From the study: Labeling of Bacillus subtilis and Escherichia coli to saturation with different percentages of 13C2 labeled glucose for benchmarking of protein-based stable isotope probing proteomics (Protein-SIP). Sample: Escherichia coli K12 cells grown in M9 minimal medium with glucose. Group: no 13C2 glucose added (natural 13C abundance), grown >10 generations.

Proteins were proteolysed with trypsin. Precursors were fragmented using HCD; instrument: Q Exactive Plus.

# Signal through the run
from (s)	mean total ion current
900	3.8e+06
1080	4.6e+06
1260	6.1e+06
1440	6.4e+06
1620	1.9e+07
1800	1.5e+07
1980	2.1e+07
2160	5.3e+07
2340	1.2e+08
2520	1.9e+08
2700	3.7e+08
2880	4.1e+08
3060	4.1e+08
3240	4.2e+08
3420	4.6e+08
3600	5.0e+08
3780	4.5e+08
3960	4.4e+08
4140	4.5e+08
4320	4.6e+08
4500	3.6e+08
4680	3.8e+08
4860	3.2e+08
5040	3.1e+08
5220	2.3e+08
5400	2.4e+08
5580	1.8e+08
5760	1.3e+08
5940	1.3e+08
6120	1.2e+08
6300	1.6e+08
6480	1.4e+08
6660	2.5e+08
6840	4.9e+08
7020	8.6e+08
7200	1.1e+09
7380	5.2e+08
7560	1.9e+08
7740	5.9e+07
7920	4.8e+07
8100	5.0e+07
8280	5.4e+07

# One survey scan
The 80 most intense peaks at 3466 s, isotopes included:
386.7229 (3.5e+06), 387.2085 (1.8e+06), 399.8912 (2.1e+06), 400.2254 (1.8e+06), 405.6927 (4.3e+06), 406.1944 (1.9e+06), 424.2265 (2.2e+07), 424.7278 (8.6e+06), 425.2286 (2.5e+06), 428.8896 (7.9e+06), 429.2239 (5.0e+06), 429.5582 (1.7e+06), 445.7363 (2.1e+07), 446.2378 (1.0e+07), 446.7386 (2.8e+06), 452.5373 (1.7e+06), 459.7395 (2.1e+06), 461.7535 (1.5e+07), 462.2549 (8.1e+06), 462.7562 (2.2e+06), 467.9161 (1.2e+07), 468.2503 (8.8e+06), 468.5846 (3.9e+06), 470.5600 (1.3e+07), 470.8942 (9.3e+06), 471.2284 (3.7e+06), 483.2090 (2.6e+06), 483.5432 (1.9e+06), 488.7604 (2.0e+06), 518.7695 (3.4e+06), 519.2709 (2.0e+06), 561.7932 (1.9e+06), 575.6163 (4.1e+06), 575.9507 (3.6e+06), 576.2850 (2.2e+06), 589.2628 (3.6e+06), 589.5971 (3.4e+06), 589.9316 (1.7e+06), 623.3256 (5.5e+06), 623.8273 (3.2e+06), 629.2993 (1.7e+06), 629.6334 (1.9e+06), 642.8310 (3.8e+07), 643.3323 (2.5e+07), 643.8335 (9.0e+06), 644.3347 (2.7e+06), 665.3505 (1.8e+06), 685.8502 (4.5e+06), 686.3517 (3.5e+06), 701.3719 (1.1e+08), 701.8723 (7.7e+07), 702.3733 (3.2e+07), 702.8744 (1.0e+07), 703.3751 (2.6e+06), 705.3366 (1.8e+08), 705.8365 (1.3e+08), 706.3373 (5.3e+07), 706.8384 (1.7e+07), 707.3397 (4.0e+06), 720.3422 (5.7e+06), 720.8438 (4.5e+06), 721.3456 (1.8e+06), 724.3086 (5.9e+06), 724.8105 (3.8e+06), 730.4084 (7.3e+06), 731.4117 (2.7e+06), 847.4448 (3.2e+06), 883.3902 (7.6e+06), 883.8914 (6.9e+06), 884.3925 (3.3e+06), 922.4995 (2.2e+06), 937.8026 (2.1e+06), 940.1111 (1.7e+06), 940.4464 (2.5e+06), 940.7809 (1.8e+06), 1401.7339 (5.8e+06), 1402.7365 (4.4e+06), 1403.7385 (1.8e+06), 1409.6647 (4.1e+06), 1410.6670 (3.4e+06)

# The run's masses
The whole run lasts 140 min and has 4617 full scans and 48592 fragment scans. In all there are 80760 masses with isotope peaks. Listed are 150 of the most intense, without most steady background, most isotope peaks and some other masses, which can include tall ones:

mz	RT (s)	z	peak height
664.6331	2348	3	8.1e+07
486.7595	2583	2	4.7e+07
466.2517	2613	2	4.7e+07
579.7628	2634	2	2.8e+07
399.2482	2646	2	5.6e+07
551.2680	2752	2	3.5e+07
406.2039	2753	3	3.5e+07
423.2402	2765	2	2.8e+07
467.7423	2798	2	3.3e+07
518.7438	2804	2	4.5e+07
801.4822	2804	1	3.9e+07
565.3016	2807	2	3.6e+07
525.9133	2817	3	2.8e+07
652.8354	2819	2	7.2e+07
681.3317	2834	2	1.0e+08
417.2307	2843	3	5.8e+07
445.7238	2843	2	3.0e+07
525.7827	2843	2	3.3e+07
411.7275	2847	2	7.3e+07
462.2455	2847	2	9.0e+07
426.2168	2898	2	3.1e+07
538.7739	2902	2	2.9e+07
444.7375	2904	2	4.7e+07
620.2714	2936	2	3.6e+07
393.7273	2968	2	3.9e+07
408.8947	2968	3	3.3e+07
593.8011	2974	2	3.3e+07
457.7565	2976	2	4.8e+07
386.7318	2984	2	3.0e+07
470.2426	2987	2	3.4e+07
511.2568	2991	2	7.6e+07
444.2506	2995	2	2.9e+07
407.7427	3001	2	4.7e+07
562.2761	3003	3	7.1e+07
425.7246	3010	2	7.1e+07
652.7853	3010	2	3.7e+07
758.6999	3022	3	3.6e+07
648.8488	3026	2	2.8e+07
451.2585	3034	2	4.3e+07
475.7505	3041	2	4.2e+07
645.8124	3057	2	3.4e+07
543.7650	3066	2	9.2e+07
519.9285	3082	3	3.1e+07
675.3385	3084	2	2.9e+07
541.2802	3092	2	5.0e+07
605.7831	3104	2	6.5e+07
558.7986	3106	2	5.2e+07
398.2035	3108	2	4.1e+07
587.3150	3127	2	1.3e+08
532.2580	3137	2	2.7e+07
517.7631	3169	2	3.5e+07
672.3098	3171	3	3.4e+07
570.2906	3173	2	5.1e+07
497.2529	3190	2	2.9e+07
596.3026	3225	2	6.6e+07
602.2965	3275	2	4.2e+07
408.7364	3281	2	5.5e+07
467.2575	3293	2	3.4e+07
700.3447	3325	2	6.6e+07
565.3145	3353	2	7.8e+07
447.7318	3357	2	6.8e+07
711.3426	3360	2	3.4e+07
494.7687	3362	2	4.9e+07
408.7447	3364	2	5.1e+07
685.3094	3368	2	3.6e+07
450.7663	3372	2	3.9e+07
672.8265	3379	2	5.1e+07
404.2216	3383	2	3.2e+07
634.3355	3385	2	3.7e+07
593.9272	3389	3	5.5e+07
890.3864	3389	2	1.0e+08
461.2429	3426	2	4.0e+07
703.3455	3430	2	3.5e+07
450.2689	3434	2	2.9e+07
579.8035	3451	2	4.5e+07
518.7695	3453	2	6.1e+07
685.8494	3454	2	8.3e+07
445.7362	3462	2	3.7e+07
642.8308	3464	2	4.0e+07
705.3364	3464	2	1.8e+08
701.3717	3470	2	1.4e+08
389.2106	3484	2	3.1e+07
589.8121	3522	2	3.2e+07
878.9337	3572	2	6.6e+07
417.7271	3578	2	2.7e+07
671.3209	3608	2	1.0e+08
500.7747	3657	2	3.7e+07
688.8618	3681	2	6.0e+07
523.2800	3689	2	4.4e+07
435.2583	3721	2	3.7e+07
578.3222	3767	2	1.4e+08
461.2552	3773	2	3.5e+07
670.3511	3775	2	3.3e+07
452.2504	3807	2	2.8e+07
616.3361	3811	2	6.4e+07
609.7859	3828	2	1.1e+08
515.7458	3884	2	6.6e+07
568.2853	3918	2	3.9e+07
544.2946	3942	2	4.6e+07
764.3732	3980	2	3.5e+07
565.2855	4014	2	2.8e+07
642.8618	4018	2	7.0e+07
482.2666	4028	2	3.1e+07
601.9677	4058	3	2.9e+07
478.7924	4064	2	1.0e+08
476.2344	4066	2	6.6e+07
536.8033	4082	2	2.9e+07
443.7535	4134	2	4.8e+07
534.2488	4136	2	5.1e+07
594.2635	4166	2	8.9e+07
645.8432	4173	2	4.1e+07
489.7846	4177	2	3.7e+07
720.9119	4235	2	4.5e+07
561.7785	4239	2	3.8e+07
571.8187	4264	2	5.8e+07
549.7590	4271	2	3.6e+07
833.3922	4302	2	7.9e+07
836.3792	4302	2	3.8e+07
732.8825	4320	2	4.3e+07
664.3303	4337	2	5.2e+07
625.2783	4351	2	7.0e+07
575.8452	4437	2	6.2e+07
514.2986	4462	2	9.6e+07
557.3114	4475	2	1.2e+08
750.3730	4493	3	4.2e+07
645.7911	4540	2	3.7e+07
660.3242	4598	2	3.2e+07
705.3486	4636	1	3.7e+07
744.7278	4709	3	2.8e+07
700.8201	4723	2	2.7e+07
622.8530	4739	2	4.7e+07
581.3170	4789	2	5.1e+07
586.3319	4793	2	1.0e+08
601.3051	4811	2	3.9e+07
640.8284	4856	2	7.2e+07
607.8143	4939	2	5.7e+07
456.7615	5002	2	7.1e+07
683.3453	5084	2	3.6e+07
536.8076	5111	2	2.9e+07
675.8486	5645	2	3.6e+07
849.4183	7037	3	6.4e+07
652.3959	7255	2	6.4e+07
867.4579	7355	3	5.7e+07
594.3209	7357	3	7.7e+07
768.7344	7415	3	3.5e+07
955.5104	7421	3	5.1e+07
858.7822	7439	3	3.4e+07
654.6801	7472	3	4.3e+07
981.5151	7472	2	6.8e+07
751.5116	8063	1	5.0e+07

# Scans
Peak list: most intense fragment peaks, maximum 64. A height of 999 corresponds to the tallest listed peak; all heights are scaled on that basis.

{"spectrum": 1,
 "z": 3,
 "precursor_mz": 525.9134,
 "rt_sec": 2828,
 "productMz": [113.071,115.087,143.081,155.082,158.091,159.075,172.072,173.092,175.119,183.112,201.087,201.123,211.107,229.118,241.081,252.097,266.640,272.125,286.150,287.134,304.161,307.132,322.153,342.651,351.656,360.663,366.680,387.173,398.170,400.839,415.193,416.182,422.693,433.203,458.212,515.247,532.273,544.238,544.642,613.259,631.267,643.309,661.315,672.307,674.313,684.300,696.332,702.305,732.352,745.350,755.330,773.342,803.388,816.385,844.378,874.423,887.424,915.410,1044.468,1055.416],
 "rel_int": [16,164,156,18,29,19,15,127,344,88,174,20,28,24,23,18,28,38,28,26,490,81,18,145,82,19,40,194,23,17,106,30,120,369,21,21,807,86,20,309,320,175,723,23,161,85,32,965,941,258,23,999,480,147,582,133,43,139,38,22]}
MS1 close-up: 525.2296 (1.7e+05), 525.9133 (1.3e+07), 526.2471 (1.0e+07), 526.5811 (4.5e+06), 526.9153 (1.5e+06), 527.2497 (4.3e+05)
Identified fragments:
175.119	y1
304.161	y2
433.203	y3
532.273	y4
266.640	y4++
661.315	y5
732.352	y6
366.680	y6++
803.388	y7
874.423	y8
286.150	b2
415.193	b3
544.238	b4
631.267	b5
702.305	b6
351.656	b6++
773.342	b7
387.173	b7++
844.378	b8
422.693	b8++
915.410	b9
458.212	b9++
1044.468	b10
158.091	y1-NH3
287.134	y2-NH3
515.247	y4-NH3
643.309	y5-H2O
322.153	y5-H2O++
398.170	b3-NH3
613.259	b5-H2O
307.132	b5-H2O++
684.300	b6-H2O
342.651	b6-H2O++
755.330	b7-H2O
674.313	a6
745.350	a7
816.385	a8
887.424	a9
115.087	AA-CO internal
143.081	AA internal
159.075	SA internal
173.092	AE-CO internal
201.087	AE internal
201.123	EV-CO internal
211.107	EV-H2O internal
229.118	EV internal
272.125	AAE internal
Shortlist:
  REEESAAAAEVEER - confident

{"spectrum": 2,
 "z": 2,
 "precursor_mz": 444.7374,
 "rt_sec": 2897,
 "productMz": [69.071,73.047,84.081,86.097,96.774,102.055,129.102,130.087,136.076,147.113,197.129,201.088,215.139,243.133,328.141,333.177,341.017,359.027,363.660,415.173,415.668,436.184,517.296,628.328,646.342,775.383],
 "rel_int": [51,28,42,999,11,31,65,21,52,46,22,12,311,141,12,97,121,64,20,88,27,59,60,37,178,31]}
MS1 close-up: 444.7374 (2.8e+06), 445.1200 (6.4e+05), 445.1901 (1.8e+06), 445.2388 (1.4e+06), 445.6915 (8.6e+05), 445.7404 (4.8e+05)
Identified fragments:
147.113	y1
333.177	y3
517.296	y5
646.342	y6
775.383	y7
243.133	b2
129.102	y1-H2O
130.087	y1-NH3
628.328	y6-H2O
215.139	a2
201.088	EA internal
84.081	Imm-K-NH3
86.097	Imm-L/I
102.055	Imm-E
Shortlist:
  IEEALGEK - confident

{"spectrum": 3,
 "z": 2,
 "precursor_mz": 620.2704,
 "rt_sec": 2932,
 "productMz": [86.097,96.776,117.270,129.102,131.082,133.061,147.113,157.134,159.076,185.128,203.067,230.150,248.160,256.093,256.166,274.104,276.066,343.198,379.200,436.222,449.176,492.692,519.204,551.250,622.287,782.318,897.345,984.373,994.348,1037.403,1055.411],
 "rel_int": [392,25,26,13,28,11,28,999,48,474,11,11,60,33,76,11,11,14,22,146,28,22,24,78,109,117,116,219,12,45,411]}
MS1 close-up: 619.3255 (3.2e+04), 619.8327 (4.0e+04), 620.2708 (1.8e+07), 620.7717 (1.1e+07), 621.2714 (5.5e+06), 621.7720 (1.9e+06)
Identified fragments:
147.113	y1
248.160	y2
379.200	y3
436.222	y4
551.250	y5
622.287	y6
782.318	y7
897.345	y8
449.176	y8++
984.373	y9
492.692	y9++
1055.411	y10
185.128	b2
256.166	b3
343.198	b4
129.102	y1-H2O
230.150	y2-H2O
1037.403	y10-H2O
519.204	y10-H2O++
157.134	a2
131.082	AS-CO internal
159.076	AS internal
203.067	SD internal
256.093	ASD-H2O internal
274.104	ASD internal
276.066	DC(+57.02) internal
86.097	Imm-L/I
Shortlist:
  AIASDC(+57.02)ADGMTK - confident

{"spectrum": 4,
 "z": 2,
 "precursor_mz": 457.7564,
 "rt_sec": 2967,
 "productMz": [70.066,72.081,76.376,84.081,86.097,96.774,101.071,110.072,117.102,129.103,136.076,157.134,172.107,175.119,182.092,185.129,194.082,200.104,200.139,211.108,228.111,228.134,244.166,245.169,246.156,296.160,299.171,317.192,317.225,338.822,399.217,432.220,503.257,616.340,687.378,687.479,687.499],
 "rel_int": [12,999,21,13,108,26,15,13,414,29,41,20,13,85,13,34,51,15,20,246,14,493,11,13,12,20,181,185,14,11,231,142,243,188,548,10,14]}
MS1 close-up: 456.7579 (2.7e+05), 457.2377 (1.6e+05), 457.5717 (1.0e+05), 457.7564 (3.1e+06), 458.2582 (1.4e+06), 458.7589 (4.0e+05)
Identified fragments:
175.119	y1
246.156	y2
317.192	y3
432.220	y4
503.257	y5
616.340	y6
687.378	y7
228.134	b2
299.171	b3
399.217	y8-H2O++
211.108	b2-NH3
200.139	a2
157.134	AL-CO internal
172.107	QA-CO internal
185.129	AL internal
200.104	QA internal
72.081	Imm-V
86.097	Imm-L/I
101.071	Imm-Q
Shortlist:
  VQALADAAR - confident

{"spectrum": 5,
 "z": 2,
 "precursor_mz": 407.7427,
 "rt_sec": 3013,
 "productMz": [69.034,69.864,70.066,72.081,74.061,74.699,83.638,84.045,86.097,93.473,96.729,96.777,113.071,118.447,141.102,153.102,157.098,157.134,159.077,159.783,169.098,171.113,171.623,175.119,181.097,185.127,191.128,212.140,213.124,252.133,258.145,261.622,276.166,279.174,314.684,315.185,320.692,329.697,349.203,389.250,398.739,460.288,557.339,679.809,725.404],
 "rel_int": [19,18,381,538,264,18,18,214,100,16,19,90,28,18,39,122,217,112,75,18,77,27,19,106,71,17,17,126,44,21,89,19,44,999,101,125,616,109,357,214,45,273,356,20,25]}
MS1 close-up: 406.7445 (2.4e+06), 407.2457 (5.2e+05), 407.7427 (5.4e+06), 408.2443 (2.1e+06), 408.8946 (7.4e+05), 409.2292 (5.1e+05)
Identified fragments:
175.119	y1
276.166	y2
389.250	y3
460.288	y4
557.339	y5
279.174	y5++
329.697	y6++
157.098	b2
258.145	b3
320.692	y6-H2O++
349.203	y7-H2O++
398.739	p-H2O++
141.102	PA-CO internal
157.134	AI-CO internal
159.077	GT internal
169.098	PA internal
185.127	AI internal
70.066	Imm-P
72.081	Imm-V
74.061	Imm-T
86.097	Imm-L/I
Shortlist:
  VGTPAITR - confident

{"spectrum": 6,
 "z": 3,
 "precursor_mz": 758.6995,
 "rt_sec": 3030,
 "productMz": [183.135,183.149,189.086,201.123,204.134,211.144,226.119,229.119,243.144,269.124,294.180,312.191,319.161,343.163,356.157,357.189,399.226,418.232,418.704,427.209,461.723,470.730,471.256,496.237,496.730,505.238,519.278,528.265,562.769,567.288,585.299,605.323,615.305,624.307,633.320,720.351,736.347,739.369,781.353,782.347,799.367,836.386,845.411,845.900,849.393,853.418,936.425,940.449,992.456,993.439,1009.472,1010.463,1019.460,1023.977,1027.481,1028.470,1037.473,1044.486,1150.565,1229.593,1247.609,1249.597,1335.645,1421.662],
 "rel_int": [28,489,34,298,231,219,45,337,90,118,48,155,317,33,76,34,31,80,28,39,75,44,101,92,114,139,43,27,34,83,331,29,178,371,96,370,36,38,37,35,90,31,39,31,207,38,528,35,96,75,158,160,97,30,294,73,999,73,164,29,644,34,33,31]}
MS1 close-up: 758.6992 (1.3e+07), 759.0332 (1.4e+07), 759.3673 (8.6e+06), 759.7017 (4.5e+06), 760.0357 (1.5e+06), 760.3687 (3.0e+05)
Identified fragments:
204.134	y2
319.161	y3
418.232	y4
519.278	y5
633.320	y6
720.351	y7
849.393	y8
936.425	y9
1037.473	y10
1150.565	y11
1247.609	y12
624.307	y12++
1421.662	y14
229.119	b2
343.163	b3
471.256	b4
585.299	b5
739.369	b7
853.418	b8
427.209	b8++
940.449	b9
470.730	b9++
1027.481	b10
562.769	b11++
615.305	y6-H2O
1019.460	y10-H2O
1229.593	y12-H2O
567.288	b5-H2O
836.386	b8-NH3
418.704	b8-NH3++
461.723	b9-H2O++
1009.472	b10-H2O
1010.463	b10-NH3
505.238	b10-H2O++
201.123	a2
183.149	PI-CO internal
189.086	TS internal
211.144	PI internal
243.144	NK internal
269.124	NPG internal
294.180	PIT-H2O internal
312.191	PIT internal
356.157	PGNS internal
357.189	NKN internal
399.226	SPIT internal
528.265	PITSE internal
Shortlist:
  VENKNPGNSSPITSESNTVDGK - confident

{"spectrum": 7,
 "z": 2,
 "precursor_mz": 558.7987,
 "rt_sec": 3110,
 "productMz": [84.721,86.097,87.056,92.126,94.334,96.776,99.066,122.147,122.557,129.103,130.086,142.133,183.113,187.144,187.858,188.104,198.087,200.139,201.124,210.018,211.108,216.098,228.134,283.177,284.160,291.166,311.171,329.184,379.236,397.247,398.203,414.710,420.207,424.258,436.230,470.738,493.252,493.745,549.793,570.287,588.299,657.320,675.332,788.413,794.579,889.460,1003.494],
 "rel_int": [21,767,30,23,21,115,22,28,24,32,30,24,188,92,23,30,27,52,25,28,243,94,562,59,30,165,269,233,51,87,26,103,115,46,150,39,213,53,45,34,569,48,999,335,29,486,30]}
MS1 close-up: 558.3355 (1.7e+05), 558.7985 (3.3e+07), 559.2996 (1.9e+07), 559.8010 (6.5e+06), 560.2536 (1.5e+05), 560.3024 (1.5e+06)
Identified fragments:
291.166	y3
420.207	y4
588.299	y6
675.332	y7
788.413	y8
889.460	y9
1003.494	y10
228.134	b2
329.184	b3
129.103	y1-H2O
130.086	y1-NH3
570.287	y6-H2O
657.320	y7-H2O
436.230	y9-H2O++
493.252	y10-H2O++
493.745	y10-NH3++
211.108	b2-NH3
311.171	b3-H2O
424.258	b4-H2O
200.139	a2
549.793	p-H2O++
183.113	LS-H2O internal
188.104	NT-CO internal
198.087	NT-H2O internal
201.124	LS internal
216.098	NT internal
86.097	Imm-L/I
87.056	Imm-N
Shortlist:
  LNTLSPAEGSK - confident

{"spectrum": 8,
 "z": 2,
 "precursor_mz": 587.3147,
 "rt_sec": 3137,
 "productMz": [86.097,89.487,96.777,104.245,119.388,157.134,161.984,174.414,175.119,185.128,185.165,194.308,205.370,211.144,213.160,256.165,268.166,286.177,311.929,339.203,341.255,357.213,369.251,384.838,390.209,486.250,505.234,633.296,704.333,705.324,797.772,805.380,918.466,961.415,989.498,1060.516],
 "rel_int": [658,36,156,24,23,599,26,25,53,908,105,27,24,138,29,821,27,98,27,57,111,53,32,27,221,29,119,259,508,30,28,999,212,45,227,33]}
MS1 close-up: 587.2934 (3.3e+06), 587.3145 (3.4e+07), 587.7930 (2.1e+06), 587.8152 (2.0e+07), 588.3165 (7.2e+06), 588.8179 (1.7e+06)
Identified fragments:
175.119	y1
390.209	y3
505.234	y4
633.296	y5
704.333	y6
805.380	y7
918.466	y8
989.498	y9
185.128	b2
256.165	b3
369.251	b4
486.250	y9-H2O++
157.134	a2
341.255	a4
268.166	AIT-H2O internal
286.177	AIT internal
357.213	AAIT internal
86.097	Imm-L/I
Shortlist:
  LAAITAQDSQR - confident

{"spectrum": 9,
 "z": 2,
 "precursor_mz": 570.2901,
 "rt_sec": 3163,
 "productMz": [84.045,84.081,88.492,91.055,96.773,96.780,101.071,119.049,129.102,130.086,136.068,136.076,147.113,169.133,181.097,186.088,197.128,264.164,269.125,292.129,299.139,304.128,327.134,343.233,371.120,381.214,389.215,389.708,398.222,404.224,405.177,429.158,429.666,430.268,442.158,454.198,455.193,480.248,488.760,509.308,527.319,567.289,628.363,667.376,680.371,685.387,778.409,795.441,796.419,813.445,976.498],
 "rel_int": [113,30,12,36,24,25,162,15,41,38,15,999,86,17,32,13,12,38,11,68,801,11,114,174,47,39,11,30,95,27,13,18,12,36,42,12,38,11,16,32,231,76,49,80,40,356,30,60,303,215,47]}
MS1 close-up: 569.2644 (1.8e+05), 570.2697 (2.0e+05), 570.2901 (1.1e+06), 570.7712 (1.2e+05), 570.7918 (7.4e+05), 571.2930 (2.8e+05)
Identified fragments:
147.113	y1
343.233	y3
430.268	y4
527.319	y5
264.164	y5++
628.363	y6
685.387	y7
813.445	y8
488.760	y9++
327.134	b2
455.193	b3
129.102	y1-H2O
130.086	y1-NH3
509.308	y5-H2O
667.376	y7-H2O
795.441	y8-H2O
796.419	y8-NH3
398.222	y8-H2O++
480.248	y9-NH3++
299.139	a2
169.133	PV-CO internal
186.088	QG internal
197.128	PV internal
292.129	YQ internal
381.214	PSPV internal
84.045	Imm-Q-NH3
84.081	Imm-K-NH3
101.071	Imm-Q
136.076	Imm-Y
Shortlist:
  YYQGTPSPVK - confident

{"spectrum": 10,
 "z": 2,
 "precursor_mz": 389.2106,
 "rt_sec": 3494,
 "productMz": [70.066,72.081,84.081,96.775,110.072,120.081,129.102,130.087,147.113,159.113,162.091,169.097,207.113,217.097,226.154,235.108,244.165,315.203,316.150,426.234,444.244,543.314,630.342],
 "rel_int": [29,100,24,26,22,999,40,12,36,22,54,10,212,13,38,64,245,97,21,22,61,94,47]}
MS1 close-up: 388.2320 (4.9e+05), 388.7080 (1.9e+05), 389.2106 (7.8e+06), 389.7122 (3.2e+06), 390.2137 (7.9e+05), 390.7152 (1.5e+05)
Identified fragments:
147.113	y1
244.165	y2
315.203	y3
444.244	y4
543.314	y5
630.342	y6
235.108	b2
129.102	y1-H2O
130.087	y1-NH3
226.154	y2-H2O
426.234	y4-H2O
217.097	b2-H2O
207.113	a2
169.097	AP internal
316.150	SVE internal
70.066	Imm-P
72.081	Imm-V
84.081	Imm-K-NH3
120.081	Imm-F
Shortlist:
  FSVEAPK - confident

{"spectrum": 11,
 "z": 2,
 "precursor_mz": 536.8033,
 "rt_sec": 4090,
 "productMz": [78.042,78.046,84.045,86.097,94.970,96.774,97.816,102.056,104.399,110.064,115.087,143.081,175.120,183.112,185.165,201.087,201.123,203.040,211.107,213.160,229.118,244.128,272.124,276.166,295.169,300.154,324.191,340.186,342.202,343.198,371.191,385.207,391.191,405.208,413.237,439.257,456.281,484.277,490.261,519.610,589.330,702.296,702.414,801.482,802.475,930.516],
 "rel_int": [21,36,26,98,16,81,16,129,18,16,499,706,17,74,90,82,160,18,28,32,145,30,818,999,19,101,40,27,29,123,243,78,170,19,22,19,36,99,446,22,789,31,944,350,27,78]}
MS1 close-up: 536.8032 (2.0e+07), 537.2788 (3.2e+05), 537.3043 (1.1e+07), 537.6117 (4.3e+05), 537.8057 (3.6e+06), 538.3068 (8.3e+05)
Identified fragments:
175.120	y1
276.166	y2
391.191	y3
490.261	y4
589.330	y5
295.169	y5++
702.414	y6
801.482	y7
930.516	y8
143.081	b2
272.124	b3
371.191	b4
484.277	b5
343.198	y6-NH3++
115.087	a2
244.128	a3
456.281	a5
185.165	VL-CO internal
201.087	AE internal
201.123	EV-CO internal
211.107	EV-H2O internal
213.160	VL internal
229.118	EV internal
300.154	AEV internal
324.191	EVL-H2O internal
342.202	EVL internal
413.237	AEVL internal
84.045	Imm-E-H2O
86.097	Imm-L/I
102.056	Imm-E
Shortlist:
  AAEVLVVDTR - confident

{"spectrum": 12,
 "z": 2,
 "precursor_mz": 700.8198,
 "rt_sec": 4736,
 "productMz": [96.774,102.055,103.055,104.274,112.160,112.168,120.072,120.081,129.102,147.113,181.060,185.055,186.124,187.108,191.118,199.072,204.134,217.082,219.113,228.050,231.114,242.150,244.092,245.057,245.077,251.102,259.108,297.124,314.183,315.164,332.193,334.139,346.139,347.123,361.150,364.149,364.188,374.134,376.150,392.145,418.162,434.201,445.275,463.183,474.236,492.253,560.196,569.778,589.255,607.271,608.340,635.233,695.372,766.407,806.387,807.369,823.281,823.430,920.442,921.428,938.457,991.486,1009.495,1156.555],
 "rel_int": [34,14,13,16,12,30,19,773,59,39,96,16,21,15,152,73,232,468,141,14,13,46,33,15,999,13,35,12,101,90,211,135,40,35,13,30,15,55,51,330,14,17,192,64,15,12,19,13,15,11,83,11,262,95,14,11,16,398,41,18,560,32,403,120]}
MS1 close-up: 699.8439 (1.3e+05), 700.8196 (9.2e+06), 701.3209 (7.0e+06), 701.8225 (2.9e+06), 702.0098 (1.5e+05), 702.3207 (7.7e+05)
Identified fragments:
147.113	y1
204.134	y2
332.193	y3
445.275	y4
608.340	y5
695.372	y6
766.407	y7
823.430	y8
938.457	y9
1009.495	y10
1156.555	y11
245.077	b2
392.145	b3
463.183	b4
635.233	b6
129.102	y1-H2O
186.124	y2-H2O
187.108	y2-NH3
314.183	y3-H2O
315.164	y3-NH3
920.442	y9-H2O
921.428	y9-NH3
991.486	y10-H2O
569.778	y11-H2O++
374.134	b3-H2O
560.196	b5-H2O
217.082	a2
364.149	a3
191.118	FA-CO internal
219.113	FA internal
242.150	LQ internal
244.092	ADG internal
251.102	SY internal
334.139	FAD internal
364.188	SYL internal
102.055	Imm-E
120.081	Imm-F
Shortlist:
  DEFADGASYLQGK - confident

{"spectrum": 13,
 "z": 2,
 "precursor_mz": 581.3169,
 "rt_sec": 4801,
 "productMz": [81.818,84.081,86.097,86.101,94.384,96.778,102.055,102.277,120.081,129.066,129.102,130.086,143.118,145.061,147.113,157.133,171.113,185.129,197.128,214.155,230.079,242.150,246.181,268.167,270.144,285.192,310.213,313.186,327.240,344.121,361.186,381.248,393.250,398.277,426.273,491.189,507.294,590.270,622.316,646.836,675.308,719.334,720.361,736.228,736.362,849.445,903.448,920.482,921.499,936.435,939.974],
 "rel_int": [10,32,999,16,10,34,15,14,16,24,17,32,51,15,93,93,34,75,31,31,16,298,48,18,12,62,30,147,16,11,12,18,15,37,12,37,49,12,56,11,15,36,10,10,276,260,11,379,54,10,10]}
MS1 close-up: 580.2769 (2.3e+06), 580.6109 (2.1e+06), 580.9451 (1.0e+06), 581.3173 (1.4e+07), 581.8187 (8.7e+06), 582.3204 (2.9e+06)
Identified fragments:
147.113	y1
246.181	y2
393.250	y3
507.294	y4
622.316	y5
736.362	y6
849.445	y7
920.482	y8
129.066	b2
242.150	b3
313.186	b4
426.273	b5
129.102	y1-H2O
130.086	y1-NH3
719.334	y6-NH3
903.448	y8-NH3
214.155	a3
285.192	a4
398.277	a5
143.118	GI-CO internal
157.133	IA-CO internal
171.113	GI internal
185.129	IA internal
230.079	ND internal
344.121	NDN internal
361.186	NFV internal
491.189	NDNF internal
84.081	Imm-K-NH3
86.097	Imm-L/I
120.081	Imm-F
Shortlist:
  AGIALNDNFVK - confident

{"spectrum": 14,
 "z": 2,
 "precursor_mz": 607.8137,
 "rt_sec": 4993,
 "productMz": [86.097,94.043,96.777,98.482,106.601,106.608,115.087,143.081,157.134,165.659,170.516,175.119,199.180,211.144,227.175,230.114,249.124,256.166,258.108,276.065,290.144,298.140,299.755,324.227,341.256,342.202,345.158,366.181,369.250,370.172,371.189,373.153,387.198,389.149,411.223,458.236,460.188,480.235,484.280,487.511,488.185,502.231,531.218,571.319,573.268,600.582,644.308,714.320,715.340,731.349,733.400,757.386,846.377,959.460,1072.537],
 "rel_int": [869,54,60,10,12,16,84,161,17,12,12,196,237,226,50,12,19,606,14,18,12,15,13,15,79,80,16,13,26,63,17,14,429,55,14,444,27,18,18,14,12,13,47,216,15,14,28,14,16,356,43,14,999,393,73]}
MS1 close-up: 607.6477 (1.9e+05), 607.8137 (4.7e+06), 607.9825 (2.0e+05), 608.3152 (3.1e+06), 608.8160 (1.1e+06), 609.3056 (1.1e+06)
Identified fragments:
175.119	y1
290.144	y2
387.198	y3
458.236	y4
571.319	y5
731.349	y6
366.181	y6++
846.377	y7
959.460	y8
480.235	y8++
1072.537	y9
143.081	b2
256.166	b3
369.250	b4
484.280	b5
644.308	b6
757.386	b7
370.172	y3-NH3
714.320	y6-NH3
115.087	a2
341.256	a4
199.180	LI-CO internal
227.175	LI internal
276.065	DC(+57.02) internal
342.202	LID internal
345.158	C(+57.02)LA internal
389.149	IDC(+57.02) internal
460.188	DC(+57.02)LA internal
502.231	LIDC(+57.02) internal
86.097	Imm-L/I
Shortlist:
  AALIDC(+57.02)LAPDR - confident

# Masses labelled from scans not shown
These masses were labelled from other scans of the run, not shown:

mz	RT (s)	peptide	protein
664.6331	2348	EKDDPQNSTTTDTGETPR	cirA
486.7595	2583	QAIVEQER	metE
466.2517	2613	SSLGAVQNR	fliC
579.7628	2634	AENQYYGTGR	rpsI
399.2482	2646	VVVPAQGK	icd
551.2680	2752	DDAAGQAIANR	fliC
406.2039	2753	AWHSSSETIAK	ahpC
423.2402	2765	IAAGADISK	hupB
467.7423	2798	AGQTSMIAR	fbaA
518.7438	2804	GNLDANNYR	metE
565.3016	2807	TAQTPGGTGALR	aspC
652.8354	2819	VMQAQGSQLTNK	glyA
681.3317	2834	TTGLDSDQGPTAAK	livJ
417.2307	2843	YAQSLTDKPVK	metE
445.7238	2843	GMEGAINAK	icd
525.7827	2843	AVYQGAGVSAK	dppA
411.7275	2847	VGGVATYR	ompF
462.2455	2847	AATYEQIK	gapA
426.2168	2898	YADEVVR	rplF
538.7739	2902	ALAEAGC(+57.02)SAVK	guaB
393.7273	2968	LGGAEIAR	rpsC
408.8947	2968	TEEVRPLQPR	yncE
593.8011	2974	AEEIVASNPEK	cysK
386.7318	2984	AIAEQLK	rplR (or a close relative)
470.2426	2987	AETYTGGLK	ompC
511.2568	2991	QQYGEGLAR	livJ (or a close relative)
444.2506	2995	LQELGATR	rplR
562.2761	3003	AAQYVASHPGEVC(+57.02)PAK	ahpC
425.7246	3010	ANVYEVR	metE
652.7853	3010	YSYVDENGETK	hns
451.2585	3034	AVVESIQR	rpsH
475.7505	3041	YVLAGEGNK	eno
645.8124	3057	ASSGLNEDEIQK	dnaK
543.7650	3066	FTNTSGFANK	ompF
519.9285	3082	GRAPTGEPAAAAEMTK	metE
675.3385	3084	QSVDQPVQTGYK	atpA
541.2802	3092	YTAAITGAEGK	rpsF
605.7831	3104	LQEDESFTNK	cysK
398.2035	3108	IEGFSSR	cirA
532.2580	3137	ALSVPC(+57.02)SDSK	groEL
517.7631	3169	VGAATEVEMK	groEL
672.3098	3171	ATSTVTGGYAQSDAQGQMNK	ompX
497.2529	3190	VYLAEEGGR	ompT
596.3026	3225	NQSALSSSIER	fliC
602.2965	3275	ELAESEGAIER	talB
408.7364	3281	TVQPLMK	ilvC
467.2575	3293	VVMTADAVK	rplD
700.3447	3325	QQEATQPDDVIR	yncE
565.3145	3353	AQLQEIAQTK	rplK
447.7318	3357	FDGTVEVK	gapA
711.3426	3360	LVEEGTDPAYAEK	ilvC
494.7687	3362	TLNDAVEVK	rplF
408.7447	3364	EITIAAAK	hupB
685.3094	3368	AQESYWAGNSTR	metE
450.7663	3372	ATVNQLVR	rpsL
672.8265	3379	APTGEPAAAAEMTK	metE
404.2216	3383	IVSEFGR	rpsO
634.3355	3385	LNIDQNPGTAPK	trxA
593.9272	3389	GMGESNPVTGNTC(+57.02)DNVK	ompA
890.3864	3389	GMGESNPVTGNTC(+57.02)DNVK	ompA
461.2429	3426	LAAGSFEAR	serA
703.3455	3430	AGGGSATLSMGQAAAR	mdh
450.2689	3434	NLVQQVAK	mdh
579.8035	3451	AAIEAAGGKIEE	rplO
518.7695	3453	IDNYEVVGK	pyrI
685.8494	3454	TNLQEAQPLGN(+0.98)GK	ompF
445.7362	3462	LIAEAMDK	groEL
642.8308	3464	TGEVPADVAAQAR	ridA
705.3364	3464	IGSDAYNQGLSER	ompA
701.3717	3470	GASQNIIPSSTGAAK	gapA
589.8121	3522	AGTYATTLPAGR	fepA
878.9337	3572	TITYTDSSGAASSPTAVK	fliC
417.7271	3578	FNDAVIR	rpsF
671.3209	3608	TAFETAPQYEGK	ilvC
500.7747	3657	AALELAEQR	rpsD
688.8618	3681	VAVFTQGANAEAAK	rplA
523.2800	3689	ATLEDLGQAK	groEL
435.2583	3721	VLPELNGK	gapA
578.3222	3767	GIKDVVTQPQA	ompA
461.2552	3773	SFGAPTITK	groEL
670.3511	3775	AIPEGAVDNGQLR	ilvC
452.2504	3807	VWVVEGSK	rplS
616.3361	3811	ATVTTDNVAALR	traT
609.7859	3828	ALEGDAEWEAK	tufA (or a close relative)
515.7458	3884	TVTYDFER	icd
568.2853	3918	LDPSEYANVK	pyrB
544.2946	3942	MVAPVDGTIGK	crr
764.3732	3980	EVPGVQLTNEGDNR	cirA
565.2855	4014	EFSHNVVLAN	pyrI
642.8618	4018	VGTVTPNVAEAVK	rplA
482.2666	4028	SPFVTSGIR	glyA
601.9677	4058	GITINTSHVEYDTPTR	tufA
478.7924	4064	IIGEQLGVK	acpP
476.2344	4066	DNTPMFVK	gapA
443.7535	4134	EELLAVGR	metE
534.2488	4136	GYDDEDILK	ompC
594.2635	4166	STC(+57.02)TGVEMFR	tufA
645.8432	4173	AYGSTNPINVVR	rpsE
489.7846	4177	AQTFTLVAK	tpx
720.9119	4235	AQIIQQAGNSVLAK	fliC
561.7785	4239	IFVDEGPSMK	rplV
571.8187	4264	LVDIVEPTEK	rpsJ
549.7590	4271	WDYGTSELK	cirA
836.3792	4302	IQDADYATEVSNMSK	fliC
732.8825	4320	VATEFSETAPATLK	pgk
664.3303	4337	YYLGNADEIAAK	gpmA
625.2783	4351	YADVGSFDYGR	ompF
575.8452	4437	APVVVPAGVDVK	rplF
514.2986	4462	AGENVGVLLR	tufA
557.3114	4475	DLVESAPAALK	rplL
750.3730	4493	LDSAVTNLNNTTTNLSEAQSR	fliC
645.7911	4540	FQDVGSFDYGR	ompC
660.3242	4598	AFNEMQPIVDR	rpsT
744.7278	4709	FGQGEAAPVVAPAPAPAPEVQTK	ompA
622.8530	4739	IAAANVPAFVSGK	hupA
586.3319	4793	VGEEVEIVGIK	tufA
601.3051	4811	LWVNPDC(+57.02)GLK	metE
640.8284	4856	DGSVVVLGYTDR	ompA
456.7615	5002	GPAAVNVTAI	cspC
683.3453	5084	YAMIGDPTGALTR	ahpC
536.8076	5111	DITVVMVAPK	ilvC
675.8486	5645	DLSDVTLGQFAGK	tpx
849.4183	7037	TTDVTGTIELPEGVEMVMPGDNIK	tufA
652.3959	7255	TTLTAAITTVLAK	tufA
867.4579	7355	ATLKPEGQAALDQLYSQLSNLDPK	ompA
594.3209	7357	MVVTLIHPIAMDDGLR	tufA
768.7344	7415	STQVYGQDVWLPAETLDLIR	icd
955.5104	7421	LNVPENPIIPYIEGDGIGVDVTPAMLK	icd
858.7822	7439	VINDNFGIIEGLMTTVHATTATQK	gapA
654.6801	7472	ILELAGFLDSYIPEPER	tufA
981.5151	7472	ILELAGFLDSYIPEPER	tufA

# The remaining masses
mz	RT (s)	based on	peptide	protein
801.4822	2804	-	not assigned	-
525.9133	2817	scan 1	REEESAAAAEVEER	hns
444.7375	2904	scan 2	IEEALGEK	eno
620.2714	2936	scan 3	AIASDC(+57.02)ADGMTK	lpdA
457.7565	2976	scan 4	VQALADAAR	rplR
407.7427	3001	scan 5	VGTPAITR	glyA
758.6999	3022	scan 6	VENKNPGNSSPITSESNTVDGK	cirA
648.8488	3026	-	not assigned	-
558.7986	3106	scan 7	LNTLSPAEGSK	rplO
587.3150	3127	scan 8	LAAITAQDSQR	metE
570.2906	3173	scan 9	YYQGTPSPVK	icd
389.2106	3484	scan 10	FSVEAPK	rplD
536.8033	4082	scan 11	AAEVLVVDTR	yncE
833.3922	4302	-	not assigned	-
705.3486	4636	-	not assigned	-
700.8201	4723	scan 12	DEFADGASYLQGK	ilvC
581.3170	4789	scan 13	AGIALNDNFVK	gapA
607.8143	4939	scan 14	AALIDC(+57.02)LAPDR	ompA
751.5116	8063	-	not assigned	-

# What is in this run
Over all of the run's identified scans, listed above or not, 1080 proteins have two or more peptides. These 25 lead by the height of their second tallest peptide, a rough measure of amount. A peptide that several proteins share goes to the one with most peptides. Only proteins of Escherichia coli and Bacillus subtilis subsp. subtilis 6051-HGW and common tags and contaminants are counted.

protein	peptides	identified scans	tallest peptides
Elongation factor Tu (tufA, P0A6N3)	35	479	2.3e+08 1.8e+08 1.1e+08
Outer membrane protein A (ompA, P0A911)	27	270	1.8e+08 1.4e+08 1.0e+08
Glyceraldehyde-3-phosphate dehydrogenase A (gapA, P0A9B4)	36	250	1.4e+08 9.0e+07 6.8e+07
Outer membrane porin F (ompF, P02931)	23	136	9.2e+07 8.3e+07 7.3e+07
Leu/Ile/Val-binding protein (livJ, P0AD98)	23	152	1.0e+08 7.6e+07 2.2e+07
5-methyltetrahydropteroyltriglutamate--homocysteine methyltransferase (metE, P25665)	53	226	1.3e+08 7.1e+07 5.8e+07
Flagellin (fliC, P04949)	37	385	6.6e+07 6.6e+07 4.7e+07
Large ribosomal subunit protein uL1 (rplA, P0A7L2)	10	46	7.0e+07 6.0e+07 1.0e+07
Isocitrate dehydrogenase [NADP] (icd, P08200)	32	195	6.6e+07 5.6e+07 5.1e+07
Ketol-acid reductoisomerase (NADP(+)) (ilvC, P05793)	45	332	1.0e+08 5.5e+07 3.4e+07
Large ribosomal subunit protein uL6 (rplF, P0AG57)	15	74	6.2e+07 4.9e+07 3.1e+07
Serine hydroxymethyltransferase (glyA, Q8XA55)	21	63	7.2e+07 4.7e+07 3.1e+07
Large ribosomal subunit protein uL15 (rplO, P02413)	8	46	5.2e+07 4.5e+07 9.5e+06
Enolase (eno, P0A6Q1)	30	201	4.7e+07 4.2e+07 2.1e+07
Colicin I receptor (cirA, P17315)	61	386	8.1e+07 4.1e+07 3.6e+07
Outer membrane porin C (ompC, P06996)	28	219	5.1e+07 3.7e+07 3.4e+07
Chaperonin GroEL (groEL, P0A6F7)	41	182	4.4e+07 3.7e+07 3.5e+07
Alkyl hydroperoxide reductase C (ahpC, P0AE10)	17	148	7.1e+07 3.6e+07 3.5e+07
Thiol peroxidase (tpx, P0A864)	13	100	3.7e+07 3.6e+07 1.0e+07
Malate dehydrogenase (mdh, P61891)	23	151	8.3e+07 3.5e+07 2.9e+07
Uncharacterized protein YncE (yncE, P76116)	18	214	6.6e+07 3.3e+07 2.9e+07
Cysteine synthase A (cysK, P0ABK6)	27	166	6.5e+07 3.3e+07 2.1e+07
Large ribosomal subunit protein uL4 (rplD, P60725)	12	53	3.4e+07 3.1e+07 1.6e+07
Large ribosomal subunit protein uL18 (rplR, P0C020)	7	20	4.8e+07 3.0e+07 2.9e+07
DNA-binding protein H-NS (hns, P0ACG0)	12	88	3.7e+07 2.8e+07 1.7e+07